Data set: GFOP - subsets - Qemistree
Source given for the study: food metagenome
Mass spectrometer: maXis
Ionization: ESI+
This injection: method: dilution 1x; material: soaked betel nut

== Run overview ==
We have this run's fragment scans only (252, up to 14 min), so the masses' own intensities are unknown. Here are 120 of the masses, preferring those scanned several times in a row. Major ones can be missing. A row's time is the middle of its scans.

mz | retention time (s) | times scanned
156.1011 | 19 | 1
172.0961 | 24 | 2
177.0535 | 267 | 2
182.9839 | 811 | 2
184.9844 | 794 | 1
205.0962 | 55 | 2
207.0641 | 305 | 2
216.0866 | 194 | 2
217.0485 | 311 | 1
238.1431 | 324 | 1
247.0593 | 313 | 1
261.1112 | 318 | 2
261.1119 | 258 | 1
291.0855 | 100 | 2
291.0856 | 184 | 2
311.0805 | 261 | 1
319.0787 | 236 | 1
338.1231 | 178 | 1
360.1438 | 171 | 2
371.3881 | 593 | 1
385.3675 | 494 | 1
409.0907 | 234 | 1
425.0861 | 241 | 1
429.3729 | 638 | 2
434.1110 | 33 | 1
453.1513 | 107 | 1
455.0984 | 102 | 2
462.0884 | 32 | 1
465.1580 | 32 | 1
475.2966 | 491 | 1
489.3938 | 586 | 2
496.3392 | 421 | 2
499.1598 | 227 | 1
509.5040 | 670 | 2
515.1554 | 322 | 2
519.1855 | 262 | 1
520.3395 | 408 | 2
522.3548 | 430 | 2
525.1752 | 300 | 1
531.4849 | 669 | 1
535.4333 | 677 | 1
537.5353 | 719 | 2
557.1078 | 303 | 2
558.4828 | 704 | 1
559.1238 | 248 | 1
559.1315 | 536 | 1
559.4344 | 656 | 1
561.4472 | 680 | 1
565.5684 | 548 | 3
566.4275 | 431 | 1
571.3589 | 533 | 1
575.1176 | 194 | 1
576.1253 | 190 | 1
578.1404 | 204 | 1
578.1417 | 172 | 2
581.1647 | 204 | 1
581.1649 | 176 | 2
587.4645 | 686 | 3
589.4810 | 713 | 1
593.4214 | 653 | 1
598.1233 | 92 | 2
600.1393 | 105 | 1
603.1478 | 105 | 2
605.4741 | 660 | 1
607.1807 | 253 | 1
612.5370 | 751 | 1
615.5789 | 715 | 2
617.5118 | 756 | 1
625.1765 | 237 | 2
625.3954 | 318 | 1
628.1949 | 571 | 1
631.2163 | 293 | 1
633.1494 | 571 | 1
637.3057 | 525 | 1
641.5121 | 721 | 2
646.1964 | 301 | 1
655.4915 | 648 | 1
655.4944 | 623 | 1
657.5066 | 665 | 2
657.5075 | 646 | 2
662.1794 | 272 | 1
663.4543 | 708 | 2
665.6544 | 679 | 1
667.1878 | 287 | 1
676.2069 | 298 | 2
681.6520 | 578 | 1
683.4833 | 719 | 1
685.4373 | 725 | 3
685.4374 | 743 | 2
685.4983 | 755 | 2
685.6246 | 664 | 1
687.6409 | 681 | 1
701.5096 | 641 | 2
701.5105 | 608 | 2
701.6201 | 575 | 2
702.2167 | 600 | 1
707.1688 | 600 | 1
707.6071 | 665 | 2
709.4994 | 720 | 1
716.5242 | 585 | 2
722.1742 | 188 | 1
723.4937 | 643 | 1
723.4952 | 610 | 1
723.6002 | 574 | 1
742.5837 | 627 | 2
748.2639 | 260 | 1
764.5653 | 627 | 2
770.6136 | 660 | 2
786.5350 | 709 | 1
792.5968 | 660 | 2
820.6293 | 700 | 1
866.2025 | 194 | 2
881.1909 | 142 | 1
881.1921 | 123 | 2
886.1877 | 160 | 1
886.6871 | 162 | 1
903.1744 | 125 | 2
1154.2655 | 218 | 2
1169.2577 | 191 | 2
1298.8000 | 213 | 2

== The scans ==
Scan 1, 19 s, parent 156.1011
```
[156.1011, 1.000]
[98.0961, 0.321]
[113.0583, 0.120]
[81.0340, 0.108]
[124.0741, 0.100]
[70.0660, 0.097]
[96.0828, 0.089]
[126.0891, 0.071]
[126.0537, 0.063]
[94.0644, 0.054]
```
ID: [M+H]+ of C8H13NO2; best candidate, uncertain: Arecoline, COC(=O)C1=CCCN(C)C1.
Candidates for C8H13NO2 [M+H]+, with the chance of each: Arecoline, COC(=O)C1=CCCN(C)C1 0.68 | methyl 1-methyl-3,6-dihydro-2H-pyridine-4-carboxylate, COC(=O)C1=CCN(C)CC1 0.03 | 7-methyl-2-oxa-7-azaspiro[4.4]nonan-1-one, CN1CCC2(CCOC2=O)C1 0.03 | methyl 1,5-dimethyl-2,5-dihydropyrrole-3-carboxylate, COC(=O)C1=CC(C)N(C)C1 0.03 | something else 0.23
Fragment ions: m/z 156.1011 C8H14NO2+ (precursor) | m/z 126.0537 C6H8NO2+ (loss of C2H6) | m/z 124.0741 C7H10NO+ (loss of CH4O) | m/z 113.0583 C6H9O2+ (loss of C2H5N) | m/z 98.0961 C6H12N+ (loss of C2H2O2) | m/z 94.0644 C6H8N+ (loss of C2H6O2) | m/z 81.0340 C5H5O+ (loss of C3H9NO) | m/z 70.0660 C4H8N+ (loss of C4H6O2)

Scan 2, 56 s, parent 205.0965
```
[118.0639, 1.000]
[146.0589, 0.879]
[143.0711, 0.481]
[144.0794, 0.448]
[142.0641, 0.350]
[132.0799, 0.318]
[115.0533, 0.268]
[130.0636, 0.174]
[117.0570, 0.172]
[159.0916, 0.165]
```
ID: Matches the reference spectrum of Tryptophan. Formula C11H12N2O2, ion [M+H]+, structure NC(Cc1c[nH]c2ccccc12)C(=O)O. Stereochemistry is not determined. Belongs to Organoheterocyclic compounds / Indoles and derivatives.
Fragment ions: m/z 159.0916 C10H11N2+ tryptophan immonium | m/z 146.0589 C9H8NO+ (loss of C2H5NO) | m/z 144.0794 C10H10N+ (loss of CH3NO2) | m/z 142.0641 C10H8N+ (loss of CH5NO2) | m/z 132.0799 C9H10N+ (loss of C2H3NO2) | m/z 130.0636 C9H8N+ indolylmethyl (quinolinium) | m/z 118.0639 C8H8N+ (loss of C3H5NO2) | m/z 115.0533 C9H7+ (loss of C2H6N2O2)

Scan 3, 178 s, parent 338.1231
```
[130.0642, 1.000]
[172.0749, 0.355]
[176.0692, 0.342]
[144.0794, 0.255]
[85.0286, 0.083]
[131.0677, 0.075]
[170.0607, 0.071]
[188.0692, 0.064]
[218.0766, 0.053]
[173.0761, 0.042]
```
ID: [M+H]+ of C16H19NO7; best candidate, uncertain: N-glucopyranosyl indole-3-acetic acid, O=C(O)Cc1cn(C2OC(CO)C(O)C(O)C2O)c2ccccc12.
Candidates for C16H19NO7 [M+H]+, with the chance of each: N-glucopyranosyl indole-3-acetic acid, O=C(O)Cc1cn(C2OC(CO)C(O)C(O)C2O)c2ccccc12 0.67 | something else 0.33
Fragment ions: m/z 188.0692 C11H10NO2+ | m/z 176.0692 C10H10NO2+ | m/z 172.0749 C11H10NO+ | m/z 144.0794 C10H10N+ | m/z 130.0642 C9H8N+ | m/z 85.0286 C4H5O2+

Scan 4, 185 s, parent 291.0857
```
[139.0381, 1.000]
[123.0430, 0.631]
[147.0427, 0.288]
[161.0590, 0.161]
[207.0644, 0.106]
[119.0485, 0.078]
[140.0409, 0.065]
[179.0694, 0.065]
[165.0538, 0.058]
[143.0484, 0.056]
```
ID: Neutral formula C15H14O6 ([M+H]+); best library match epicatechin, SMILES Oc1cc(O)c2c(c1)OC(c1ccc(O)c(O)c1)C(O)C2. Alternative with the same formula: 3`,4,4`,5,7-Pentahydroxyflavan (Oc1cc(O)c2c(c1)OC(c1ccc(O)c(O)c1)CC2O). (Phenylpropanoids and polyketides / Flavonoids).
Fragment ions: m/z 207.0644 C11H11O4+ (loss of C4H4O2) | m/z 179.0694 C10H11O3+ | m/z 165.0538 C9H9O3+ | m/z 161.0590 C10H9O2+ | m/z 147.0427 C9H7O2+ | m/z 143.0484 C10H7O+ | m/z 139.0381 C7H7O3+ | m/z 123.0430 C7H7O2+ | m/z 119.0485 C8H7O+

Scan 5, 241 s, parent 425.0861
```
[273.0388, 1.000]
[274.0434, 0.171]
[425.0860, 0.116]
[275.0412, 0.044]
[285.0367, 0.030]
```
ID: [M+H]+ of C22H16O9; a weak lead is O=c1oc2cc(O)c3c(c2c2cc(O)c(O)cc12)OC(c1ccc(O)c(O)c1)C(O)C3 or something close to it. Likely class: Flavonoids.
Candidates for C22H16O9 [M+H]+, with the chance of each: O=c1oc2cc(O)c3c(c2c2cc(O)c(O)cc12)OC(c1ccc(O)c(O)c1)C(O)C3 0.35 | something else 0.65
Fragment ions: m/z 425.0860 C22H17O9+ (precursor) | m/z 273.0388 C14H9O6+

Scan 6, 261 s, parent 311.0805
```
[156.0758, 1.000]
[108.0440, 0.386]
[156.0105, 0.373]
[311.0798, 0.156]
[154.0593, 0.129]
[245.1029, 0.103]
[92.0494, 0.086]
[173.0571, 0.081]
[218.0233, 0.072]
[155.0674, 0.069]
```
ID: Likely Sulfadimethoxine, COc1cc(NS(=O)(=O)c2ccc(N)cc2)nc(OC)n1 (C12H14N4O4S, [M+H]+). Likely class: Benzene and substituted derivatives.
Candidates for C12H14N4O4S [M+H]+, with the chance of each: Sulfadimethoxine, COc1cc(NS(=O)(=O)c2ccc(N)cc2)nc(OC)n1 0.78 | sulphamoprine, COc1cc(OC)nc(NS(=O)(=O)c2ccc(N)cc2)n1 0.09 | Sulfadoxine, COc1ncnc(NS(=O)(=O)c2ccc(N)cc2)c1OC 0.05 | something else 0.08
Fragment ions: m/z 311.0798 C12H15N4O4S+ (precursor) | m/z 245.1029 C12H13N4O2+ (loss of H2O2S) | m/z 218.0233 C6H8N3O4S+ (loss of C6H7N) | m/z 156.0758 C6H10N3O2+ | m/z 156.0105 C6H6NO2S+ | m/z 154.0593 C6H8N3O2+ | m/z 108.0440 C6H6NO+ | m/z 92.0494 C6H6N+

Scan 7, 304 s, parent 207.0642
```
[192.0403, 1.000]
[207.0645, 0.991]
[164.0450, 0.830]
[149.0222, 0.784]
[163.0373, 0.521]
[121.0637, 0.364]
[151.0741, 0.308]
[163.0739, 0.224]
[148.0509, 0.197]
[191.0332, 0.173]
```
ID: Level 2: Citropten | C11H10O4 | [M+H]+ | COc1cc(OC)c2ccc(=O)oc2c1. Compound class: Phenylpropanoids and polyketides / Coumarins and derivatives.
Fragment ions: m/z 207.0645 C11H11O4+ (precursor) | m/z 191.0332 C10H7O4+ (loss of CH4) | m/z 163.0739 C10H11O2+ (loss of CO2) | m/z 163.0373 C9H7O3+ (loss of C2H4O) | m/z 151.0741 C9H11O2+ (loss of C2O2) | m/z 149.0222 C8H5O3+ (loss of C3H6O) | m/z 121.0637 C8H9O+ (loss of C3H2O3)

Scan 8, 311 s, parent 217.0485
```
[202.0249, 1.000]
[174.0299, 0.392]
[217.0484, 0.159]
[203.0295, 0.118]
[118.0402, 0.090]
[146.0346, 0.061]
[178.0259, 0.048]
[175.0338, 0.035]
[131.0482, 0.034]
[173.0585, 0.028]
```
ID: Putatively Bergapten (C12H8O4, [M+H]+): COc1c2ccoc2cc2oc(=O)ccc12 Alternative with the same formula: Isobergaptene (COc1cc2occc2c2oc(=O)ccc12). Belongs to Phenylpropanoids and polyketides / Coumarins and derivatives.
Fragment ions: m/z 217.0484 C12H9O4+ (precursor) | m/z 131.0482 C9H7O+ (loss of C3H2O3)

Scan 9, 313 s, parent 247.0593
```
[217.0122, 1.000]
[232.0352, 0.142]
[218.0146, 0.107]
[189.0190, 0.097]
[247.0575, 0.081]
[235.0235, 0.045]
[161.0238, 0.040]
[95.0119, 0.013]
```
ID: [M+H]+, C13H10O5, COc1c2ccoc2c(OC)c2oc(=O)ccc12, Isopimpinellin [level 2] Regioisomers cannot be ruled out by MS2. Compound class: Phenylpropanoids and polyketides / Coumarins and derivatives.
Fragment ions: m/z 247.0575 C13H11O5+ (precursor) | m/z 95.0119 C5H3O2+

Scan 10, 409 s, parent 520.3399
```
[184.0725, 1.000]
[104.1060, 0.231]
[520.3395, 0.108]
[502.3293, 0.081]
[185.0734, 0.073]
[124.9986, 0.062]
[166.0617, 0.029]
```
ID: lysophosphatidylcholine; LPC 18:2; C26H50NO7P; [M+H]+.
Fragment ions: m/z 520.3395 C26H51NO7P+ (precursor) | m/z 502.3293 C26H49NO6P+ (loss of H2O) | m/z 184.0725 C5H15NO4P+ | m/z 124.9986 C2H6O4P+ | m/z 104.1060 C5H14NO+

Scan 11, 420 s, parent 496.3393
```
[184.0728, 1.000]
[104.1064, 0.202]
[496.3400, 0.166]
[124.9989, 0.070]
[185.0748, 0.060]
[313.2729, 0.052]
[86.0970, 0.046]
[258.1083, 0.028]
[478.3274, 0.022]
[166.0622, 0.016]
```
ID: [M+H]+ of LPC 16:0, C24H50NO7P (rule-based lipid annotation). Branching and the place of the chain on the backbone are not determined.
Fragment ions: m/z 496.3400 C24H51NO7P+ (precursor) | m/z 313.2729 C19H37O3+ | m/z 184.0728 C5H15NO4P+ | m/z 124.9989 C2H6O4P+ | m/z 104.1064 C5H14NO+ | m/z 86.0970 C5H12N+

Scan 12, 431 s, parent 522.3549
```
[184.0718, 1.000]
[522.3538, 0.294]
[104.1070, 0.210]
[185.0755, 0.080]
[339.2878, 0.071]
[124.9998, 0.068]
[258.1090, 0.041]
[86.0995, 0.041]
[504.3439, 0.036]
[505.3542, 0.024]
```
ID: Fragments are those of a lysophosphatidylcholine. Mass fits LPC 18:1, C26H52NO7P, as [M+H]+.
Fragment ions: m/z 522.3538 C26H53NO7P+ (precursor) | m/z 339.2878 C21H39O3+ | m/z 184.0718 C5H15NO4P+ | m/z 124.9998 C2H6O4P+ | m/z 104.1070 C5H14NO+

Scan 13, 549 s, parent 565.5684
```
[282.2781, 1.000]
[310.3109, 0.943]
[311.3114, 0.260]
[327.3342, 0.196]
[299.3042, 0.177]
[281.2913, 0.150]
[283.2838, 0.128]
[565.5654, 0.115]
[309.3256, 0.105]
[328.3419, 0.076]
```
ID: [M+H]+ of C36H72N2O2; a weak lead is N-[2-(hexadecanoylamino)ethyl]octadecanamide, CCCCCCCCCCCCCCCCCC(=O)NCCNC(=O)CCCCCCCCCCCCCCC or something close to it. Likely class: Fatty Acyls.
Candidates for C36H72N2O2 [M+H]+, with the chance of each: N-[2-(hexadecanoylamino)ethyl]octadecanamide, CCCCCCCCCCCCCCCCCC(=O)NCCNC(=O)CCCCCCCCCCCCCCC 0.43 | something else 0.57
Fragment ions: m/z 565.5654 C36H73N2O2+ (precursor) | m/z 327.3342 C20H43N2O+ | m/z 310.3109 C20H40NO+ | m/z 309.3256 C20H41N2+ | m/z 299.3042 C18H39N2O+ | m/z 282.2781 C18H36NO+ | m/z 281.2913 C18H37N2+

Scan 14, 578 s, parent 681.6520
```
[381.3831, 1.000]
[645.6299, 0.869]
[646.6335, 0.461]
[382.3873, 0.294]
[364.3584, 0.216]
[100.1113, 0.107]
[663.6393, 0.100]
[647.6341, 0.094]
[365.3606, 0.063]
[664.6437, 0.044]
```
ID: [M+H]+ of C42H84N2O4; a weak lead is CCCCCCC(O)CCCCCCCCCCC(=O)NCCCCCCNC(=O)CCCCCCCCCCC(O)CCCCCC or something close to it. Likely class: Fatty Acyls.
Fragment ions: m/z 663.6393 C42H83N2O3+ (loss of H2O) | m/z 645.6299 C42H81N2O2+ (loss of 2 H2O) | m/z 381.3831 C24H49N2O+ | m/z 364.3584 C24H46NO+ | m/z 100.1113 C6H14N+

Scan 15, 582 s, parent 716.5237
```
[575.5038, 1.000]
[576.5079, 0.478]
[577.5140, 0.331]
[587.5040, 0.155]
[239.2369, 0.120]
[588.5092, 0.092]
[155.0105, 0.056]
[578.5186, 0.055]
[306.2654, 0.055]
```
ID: Level 3: PE 34:2 | C39H74NO8P | [M+H]+.
Fragment ions: m/z 588.5092 C34H71NO4P+ | m/z 587.5040 C38H67O4+ | m/z 577.5140 C37H69O4+ | m/z 575.5038 C37H67O4+ | m/z 239.2369 C16H31O+ | m/z 155.0105 C3H8O5P+

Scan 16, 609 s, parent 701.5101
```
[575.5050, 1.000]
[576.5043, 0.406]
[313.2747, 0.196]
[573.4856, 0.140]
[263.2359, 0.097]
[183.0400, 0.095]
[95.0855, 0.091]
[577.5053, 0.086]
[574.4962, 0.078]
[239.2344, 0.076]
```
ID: [M+H]+ of C39H73O8P; a weak lead is 1-palmitoyl-2-linoleoyl-glycero-3-phosphoethanol, CCCCCC=CCC=CCCCCCCCC(=O)OC(COC(=O)CCCCCCCCCCCCCCC)COP(=O)(O)OCC or something close to it. Likely class: Glycerophospholipids.
Fragment ions: m/z 575.5050 C37H67O4+ | m/z 573.4856 C37H65O4+ | m/z 313.2747 C19H37O3+ | m/z 263.2359 C18H31O+ | m/z 239.2344 C16H31O+ | m/z 183.0400 C5H12O5P+ | m/z 95.0855 C7H11+

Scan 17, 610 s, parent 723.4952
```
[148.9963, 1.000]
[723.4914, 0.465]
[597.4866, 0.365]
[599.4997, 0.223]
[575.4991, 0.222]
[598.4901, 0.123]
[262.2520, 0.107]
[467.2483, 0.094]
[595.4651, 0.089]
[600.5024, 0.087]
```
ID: Appears at about the same time as scan 16, and the two masses fit one molecule, C39H73O8P, as [M+H]+ there and [M+Na]+ here. Going by this scan only: [M+Na]+ of C39H73O8P; a weak lead is CCCCCC=CCC=CCCCCCCCC(=O)OCC(COP(=O)(O)OCC)OC(=O)CCCCCCCCCCCCCCC or something close to it. Likely class: Glycerophospholipids.
Fragment ions: m/z 723.4914 C39H73NaO8P+ (precursor) | m/z 599.4997 C37H68NaO4+ | m/z 467.2483 C23H41NaO6P+ | m/z 148.9963 C2H7NaO4P+

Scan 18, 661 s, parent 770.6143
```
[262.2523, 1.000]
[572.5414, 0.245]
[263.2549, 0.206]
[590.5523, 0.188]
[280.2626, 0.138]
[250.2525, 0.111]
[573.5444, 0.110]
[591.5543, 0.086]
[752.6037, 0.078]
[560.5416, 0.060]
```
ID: [M+H]+ of HexCer 38:2;O3, C44H83NO9.
Fragment ions: m/z 752.6037 C44H82NO8+ (loss of H2O) | m/z 590.5523 C38H72NO3+ | m/z 572.5414 C38H70NO2+ | m/z 560.5416 C37H70NO2+ | m/z 280.2626 C18H34NO+ | m/z 262.2523 C18H32N+ | m/z 250.2525 C17H32N+

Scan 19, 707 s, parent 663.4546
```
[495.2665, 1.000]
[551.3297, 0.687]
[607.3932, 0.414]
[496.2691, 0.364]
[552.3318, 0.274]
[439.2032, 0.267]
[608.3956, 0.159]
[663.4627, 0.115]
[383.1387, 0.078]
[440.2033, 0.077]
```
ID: Tris(2,4-di-tert-butylphenyl)phosphate, C42H63O4P, [M+H]+, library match (level 2). SMILES C(C)(C)(C)c1cc(C(C)(C)C)ccc1OP(=O)(Oc1ccc(C(C)(C)C)cc1C(C)(C)C)Oc1ccc(C(C)(C)C)cc1C(C)(C)C. Belongs to Organic acids and derivatives > Organic phosphoric acids and derivatives.
Fragment ions: m/z 551.3297 C34H48O4P+ | m/z 495.2665 C30H40O4P+ | m/z 439.2032 C26H32O4P+ | m/z 383.1387 C22H24O4P+

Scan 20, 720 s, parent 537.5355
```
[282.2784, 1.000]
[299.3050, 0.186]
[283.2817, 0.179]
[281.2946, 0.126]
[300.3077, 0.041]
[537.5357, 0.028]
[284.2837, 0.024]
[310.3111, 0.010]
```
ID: [M+H]+ of C34H68N2O2; a weak lead is N-[2-(hexadecanoylamino)ethyl]hexadecanamide, CCCCCCCCCCCCCCCC(=O)NCCNC(=O)CCCCCCCCCCCCCCC or something close to it. Likely class: Fatty Acyls.
Fragment ions: m/z 537.5357 C34H69N2O2+ (precursor) | m/z 299.3050 C18H39N2O+ | m/z 282.2784 C18H36NO+ | m/z 281.2946 C18H37N2+

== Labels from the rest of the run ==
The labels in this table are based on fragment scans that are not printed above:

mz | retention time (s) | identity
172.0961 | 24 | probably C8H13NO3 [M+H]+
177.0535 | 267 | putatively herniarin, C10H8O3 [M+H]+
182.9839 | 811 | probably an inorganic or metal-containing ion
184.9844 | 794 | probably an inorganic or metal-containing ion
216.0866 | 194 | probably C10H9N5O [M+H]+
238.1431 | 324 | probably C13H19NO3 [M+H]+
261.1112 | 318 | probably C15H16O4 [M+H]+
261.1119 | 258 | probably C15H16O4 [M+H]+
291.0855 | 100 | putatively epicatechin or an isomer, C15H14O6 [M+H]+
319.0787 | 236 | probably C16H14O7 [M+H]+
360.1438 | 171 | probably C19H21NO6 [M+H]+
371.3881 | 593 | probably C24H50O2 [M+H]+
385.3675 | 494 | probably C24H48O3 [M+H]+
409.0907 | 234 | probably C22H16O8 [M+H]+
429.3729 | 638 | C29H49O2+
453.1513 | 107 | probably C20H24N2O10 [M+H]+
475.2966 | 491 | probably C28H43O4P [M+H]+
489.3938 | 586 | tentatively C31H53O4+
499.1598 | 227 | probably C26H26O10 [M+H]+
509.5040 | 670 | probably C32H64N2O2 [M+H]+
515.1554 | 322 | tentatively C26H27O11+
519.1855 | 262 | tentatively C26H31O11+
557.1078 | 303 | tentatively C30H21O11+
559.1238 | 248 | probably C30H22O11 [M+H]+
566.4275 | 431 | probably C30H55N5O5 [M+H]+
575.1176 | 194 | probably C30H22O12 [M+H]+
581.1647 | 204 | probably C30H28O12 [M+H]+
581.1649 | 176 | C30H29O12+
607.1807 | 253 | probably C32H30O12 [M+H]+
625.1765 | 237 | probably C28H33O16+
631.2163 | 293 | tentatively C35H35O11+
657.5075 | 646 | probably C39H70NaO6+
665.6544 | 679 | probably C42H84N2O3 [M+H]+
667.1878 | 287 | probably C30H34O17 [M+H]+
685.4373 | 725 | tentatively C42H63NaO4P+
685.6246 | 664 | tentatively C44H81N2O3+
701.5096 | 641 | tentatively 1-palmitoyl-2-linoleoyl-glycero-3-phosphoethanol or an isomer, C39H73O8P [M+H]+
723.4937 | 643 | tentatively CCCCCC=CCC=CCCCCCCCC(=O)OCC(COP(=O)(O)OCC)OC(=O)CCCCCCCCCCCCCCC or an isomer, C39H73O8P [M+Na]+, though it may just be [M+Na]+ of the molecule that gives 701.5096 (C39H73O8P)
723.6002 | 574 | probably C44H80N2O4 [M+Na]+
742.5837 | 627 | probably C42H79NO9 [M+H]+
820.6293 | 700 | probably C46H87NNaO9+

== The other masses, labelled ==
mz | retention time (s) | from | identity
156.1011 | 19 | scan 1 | tentatively Arecoline, C8H13NO2 [M+H]+
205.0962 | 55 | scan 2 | putatively Tryptophan, C11H12N2O2 [M+H]+
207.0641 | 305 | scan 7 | putatively Citropten, C11H10O4 [M+H]+
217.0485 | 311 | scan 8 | putatively Bergapten or an isomer, C12H8O4 [M+H]+
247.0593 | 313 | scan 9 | putatively Isopimpinellin, C13H10O5 [M+H]+
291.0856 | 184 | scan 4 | putatively epicatechin or an isomer, C15H14O6 [M+H]+
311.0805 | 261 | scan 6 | likely Sulfadimethoxine, C12H14N4O4S [M+H]+, often an added standard
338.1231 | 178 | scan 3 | tentatively N-glucopyranosyl indole-3-acetic acid, C16H19NO7 [M+H]+
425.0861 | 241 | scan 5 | tentatively O=c1oc2cc(O)c3c(c2c2cc(O)c(O)cc12)OC(c1ccc(O)c(O)c1)C(O)C3 or an isomer, C22H16O9 [M+H]+
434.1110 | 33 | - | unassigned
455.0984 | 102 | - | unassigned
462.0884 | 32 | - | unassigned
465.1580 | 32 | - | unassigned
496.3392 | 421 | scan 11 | LPC 16:0, C24H50NO7P [M+H]+
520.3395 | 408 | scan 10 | LPC 18:2, C26H50NO7P [M+H]+
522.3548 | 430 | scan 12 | LPC 18:1, C26H52NO7P [M+H]+
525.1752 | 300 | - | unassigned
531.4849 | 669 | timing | probably [M+Na]+ of the molecule that gives 509.5040 (C32H64N2O2)
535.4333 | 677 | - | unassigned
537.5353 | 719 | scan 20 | tentatively N-[2-(hexadecanoylamino)ethyl]hexadecanamide or an isomer, C34H68N2O2 [M+H]+, usually a lab contaminant
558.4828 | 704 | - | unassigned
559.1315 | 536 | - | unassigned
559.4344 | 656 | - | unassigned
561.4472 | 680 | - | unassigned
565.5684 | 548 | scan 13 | tentatively N-[2-(hexadecanoylamino)ethyl]octadecanamide or an isomer, C36H72N2O2 [M+H]+, usually a lab contaminant
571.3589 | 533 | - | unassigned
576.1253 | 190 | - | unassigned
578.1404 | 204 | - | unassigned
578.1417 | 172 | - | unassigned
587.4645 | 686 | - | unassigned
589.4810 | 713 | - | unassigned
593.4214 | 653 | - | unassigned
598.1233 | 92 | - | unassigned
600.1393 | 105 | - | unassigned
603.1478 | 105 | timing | probably [2M+Na]+ of the molecule that gives 291.0855 (putatively epicatechin or an isomer)
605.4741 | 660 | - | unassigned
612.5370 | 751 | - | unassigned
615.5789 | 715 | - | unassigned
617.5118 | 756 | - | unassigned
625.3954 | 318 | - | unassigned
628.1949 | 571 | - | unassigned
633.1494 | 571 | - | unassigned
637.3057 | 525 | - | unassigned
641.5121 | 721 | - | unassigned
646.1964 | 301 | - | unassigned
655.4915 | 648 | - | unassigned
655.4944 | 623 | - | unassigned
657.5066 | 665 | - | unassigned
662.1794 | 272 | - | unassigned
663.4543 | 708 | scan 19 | putatively Tris(2,4-di-tert-butylphenyl)phosphate, C42H63O4P [M+H]+, usually a lab contaminant
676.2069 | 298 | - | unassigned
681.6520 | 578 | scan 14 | tentatively CCCCCCC(O)CCCCCCCCCCC(=O)NCCCCCCNC(=O)CCCCCCCCCCC(O)CCCCCC or an isomer, C42H84N2O4 [M+H]+, usually a lab contaminant
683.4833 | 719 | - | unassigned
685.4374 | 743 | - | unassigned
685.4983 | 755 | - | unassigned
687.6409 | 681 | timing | probably [M+Na]+ of the molecule that gives 665.6544 (C42H84N2O3)
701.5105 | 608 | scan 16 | tentatively 1-palmitoyl-2-linoleoyl-glycero-3-phosphoethanol or an isomer, C39H73O8P [M+H]+
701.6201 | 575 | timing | probably [M+H]+ of the molecule that gives 723.6002 (C44H80N2O4)
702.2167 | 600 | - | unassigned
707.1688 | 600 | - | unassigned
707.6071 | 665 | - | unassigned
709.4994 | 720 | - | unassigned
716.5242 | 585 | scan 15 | PE 34:2, C39H74NO8P [M+H]+
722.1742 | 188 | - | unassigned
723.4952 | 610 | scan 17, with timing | tentatively CCCCCC=CCC=CCCCCCCCC(=O)OCC(COP(=O)(O)OCC)OC(=O)CCCCCCCCCCCCCCC or an isomer, C39H73O8P [M+Na]+, though it may just be [M+Na]+ of the molecule that gives 701.5105 (C39H73O8P)
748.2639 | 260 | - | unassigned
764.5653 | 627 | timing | probably [M+Na]+ of the molecule that gives 742.5837 (C42H79NO9)
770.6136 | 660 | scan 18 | HexCer 38:2;O3, C44H83NO9 [M+H]+
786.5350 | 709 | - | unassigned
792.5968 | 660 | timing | probably [M+Na]+ of the molecule that gives 770.6136 (HexCer 38:2;O3)
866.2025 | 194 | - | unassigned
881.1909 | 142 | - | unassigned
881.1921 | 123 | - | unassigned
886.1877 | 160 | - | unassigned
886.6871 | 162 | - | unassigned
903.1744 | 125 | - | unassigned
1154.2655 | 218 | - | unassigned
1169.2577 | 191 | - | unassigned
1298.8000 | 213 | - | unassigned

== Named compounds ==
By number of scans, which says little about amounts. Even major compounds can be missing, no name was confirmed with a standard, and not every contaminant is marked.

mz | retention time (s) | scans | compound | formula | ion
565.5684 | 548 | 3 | tentatively N-[2-(hexadecanoylamino)ethyl]octadecanamide or an isomer, usually a lab contaminant | C36H72N2O2 | [M+H]+
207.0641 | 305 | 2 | putatively Citropten | C11H10O4 | [M+H]+
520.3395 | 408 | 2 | LPC 18:2 | C26H50NO7P | [M+H]+
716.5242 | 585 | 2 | PE 34:2 | C39H74NO8P | [M+H]+
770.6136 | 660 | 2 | HexCer 38:2;O3 | C44H83NO9 | [M+H]+
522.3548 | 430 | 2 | LPC 18:1 | C26H52NO7P | [M+H]+
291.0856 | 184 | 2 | putatively epicatechin or an isomer | C15H14O6 | [M+H]+
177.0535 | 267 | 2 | putatively herniarin | C10H8O3 | [M+H]+
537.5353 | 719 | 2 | tentatively N-[2-(hexadecanoylamino)ethyl]hexadecanamide or an isomer, usually a lab contaminant | C34H68N2O2 | [M+H]+
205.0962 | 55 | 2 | putatively Tryptophan | C11H12N2O2 | [M+H]+
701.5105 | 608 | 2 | tentatively 1-palmitoyl-2-linoleoyl-glycero-3-phosphoethanol or an isomer | C39H73O8P | [M+H]+
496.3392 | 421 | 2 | LPC 16:0 | C24H50NO7P | [M+H]+
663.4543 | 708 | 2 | putatively Tris(2,4-di-tert-butylphenyl)phosphate, usually a lab contaminant | C42H63O4P | [M+H]+
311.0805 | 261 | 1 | likely Sulfadimethoxine, often an added standard | C12H14N4O4S | [M+H]+
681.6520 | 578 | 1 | tentatively CCCCCCC(O)CCCCCCCCCCC(=O)NCCCCCCNC(=O)CCCCCCCCCCC(O)CCCCCC or an isomer, usually a lab contaminant | C42H84N2O4 | [M+H]+
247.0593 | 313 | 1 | putatively Isopimpinellin | C13H10O5 | [M+H]+
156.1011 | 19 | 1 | tentatively Arecoline | C8H13NO2 | [M+H]+
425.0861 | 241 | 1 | tentatively O=c1oc2cc(O)c3c(c2c2cc(O)c(O)cc12)OC(c1ccc(O)c(O)c1)C(O)C3 or an isomer | C22H16O9 | [M+H]+
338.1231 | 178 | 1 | tentatively N-glucopyranosyl indole-3-acetic acid | C16H19NO7 | [M+H]+
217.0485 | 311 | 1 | putatively Bergapten or an isomer | C12H8O4 | [M+H]+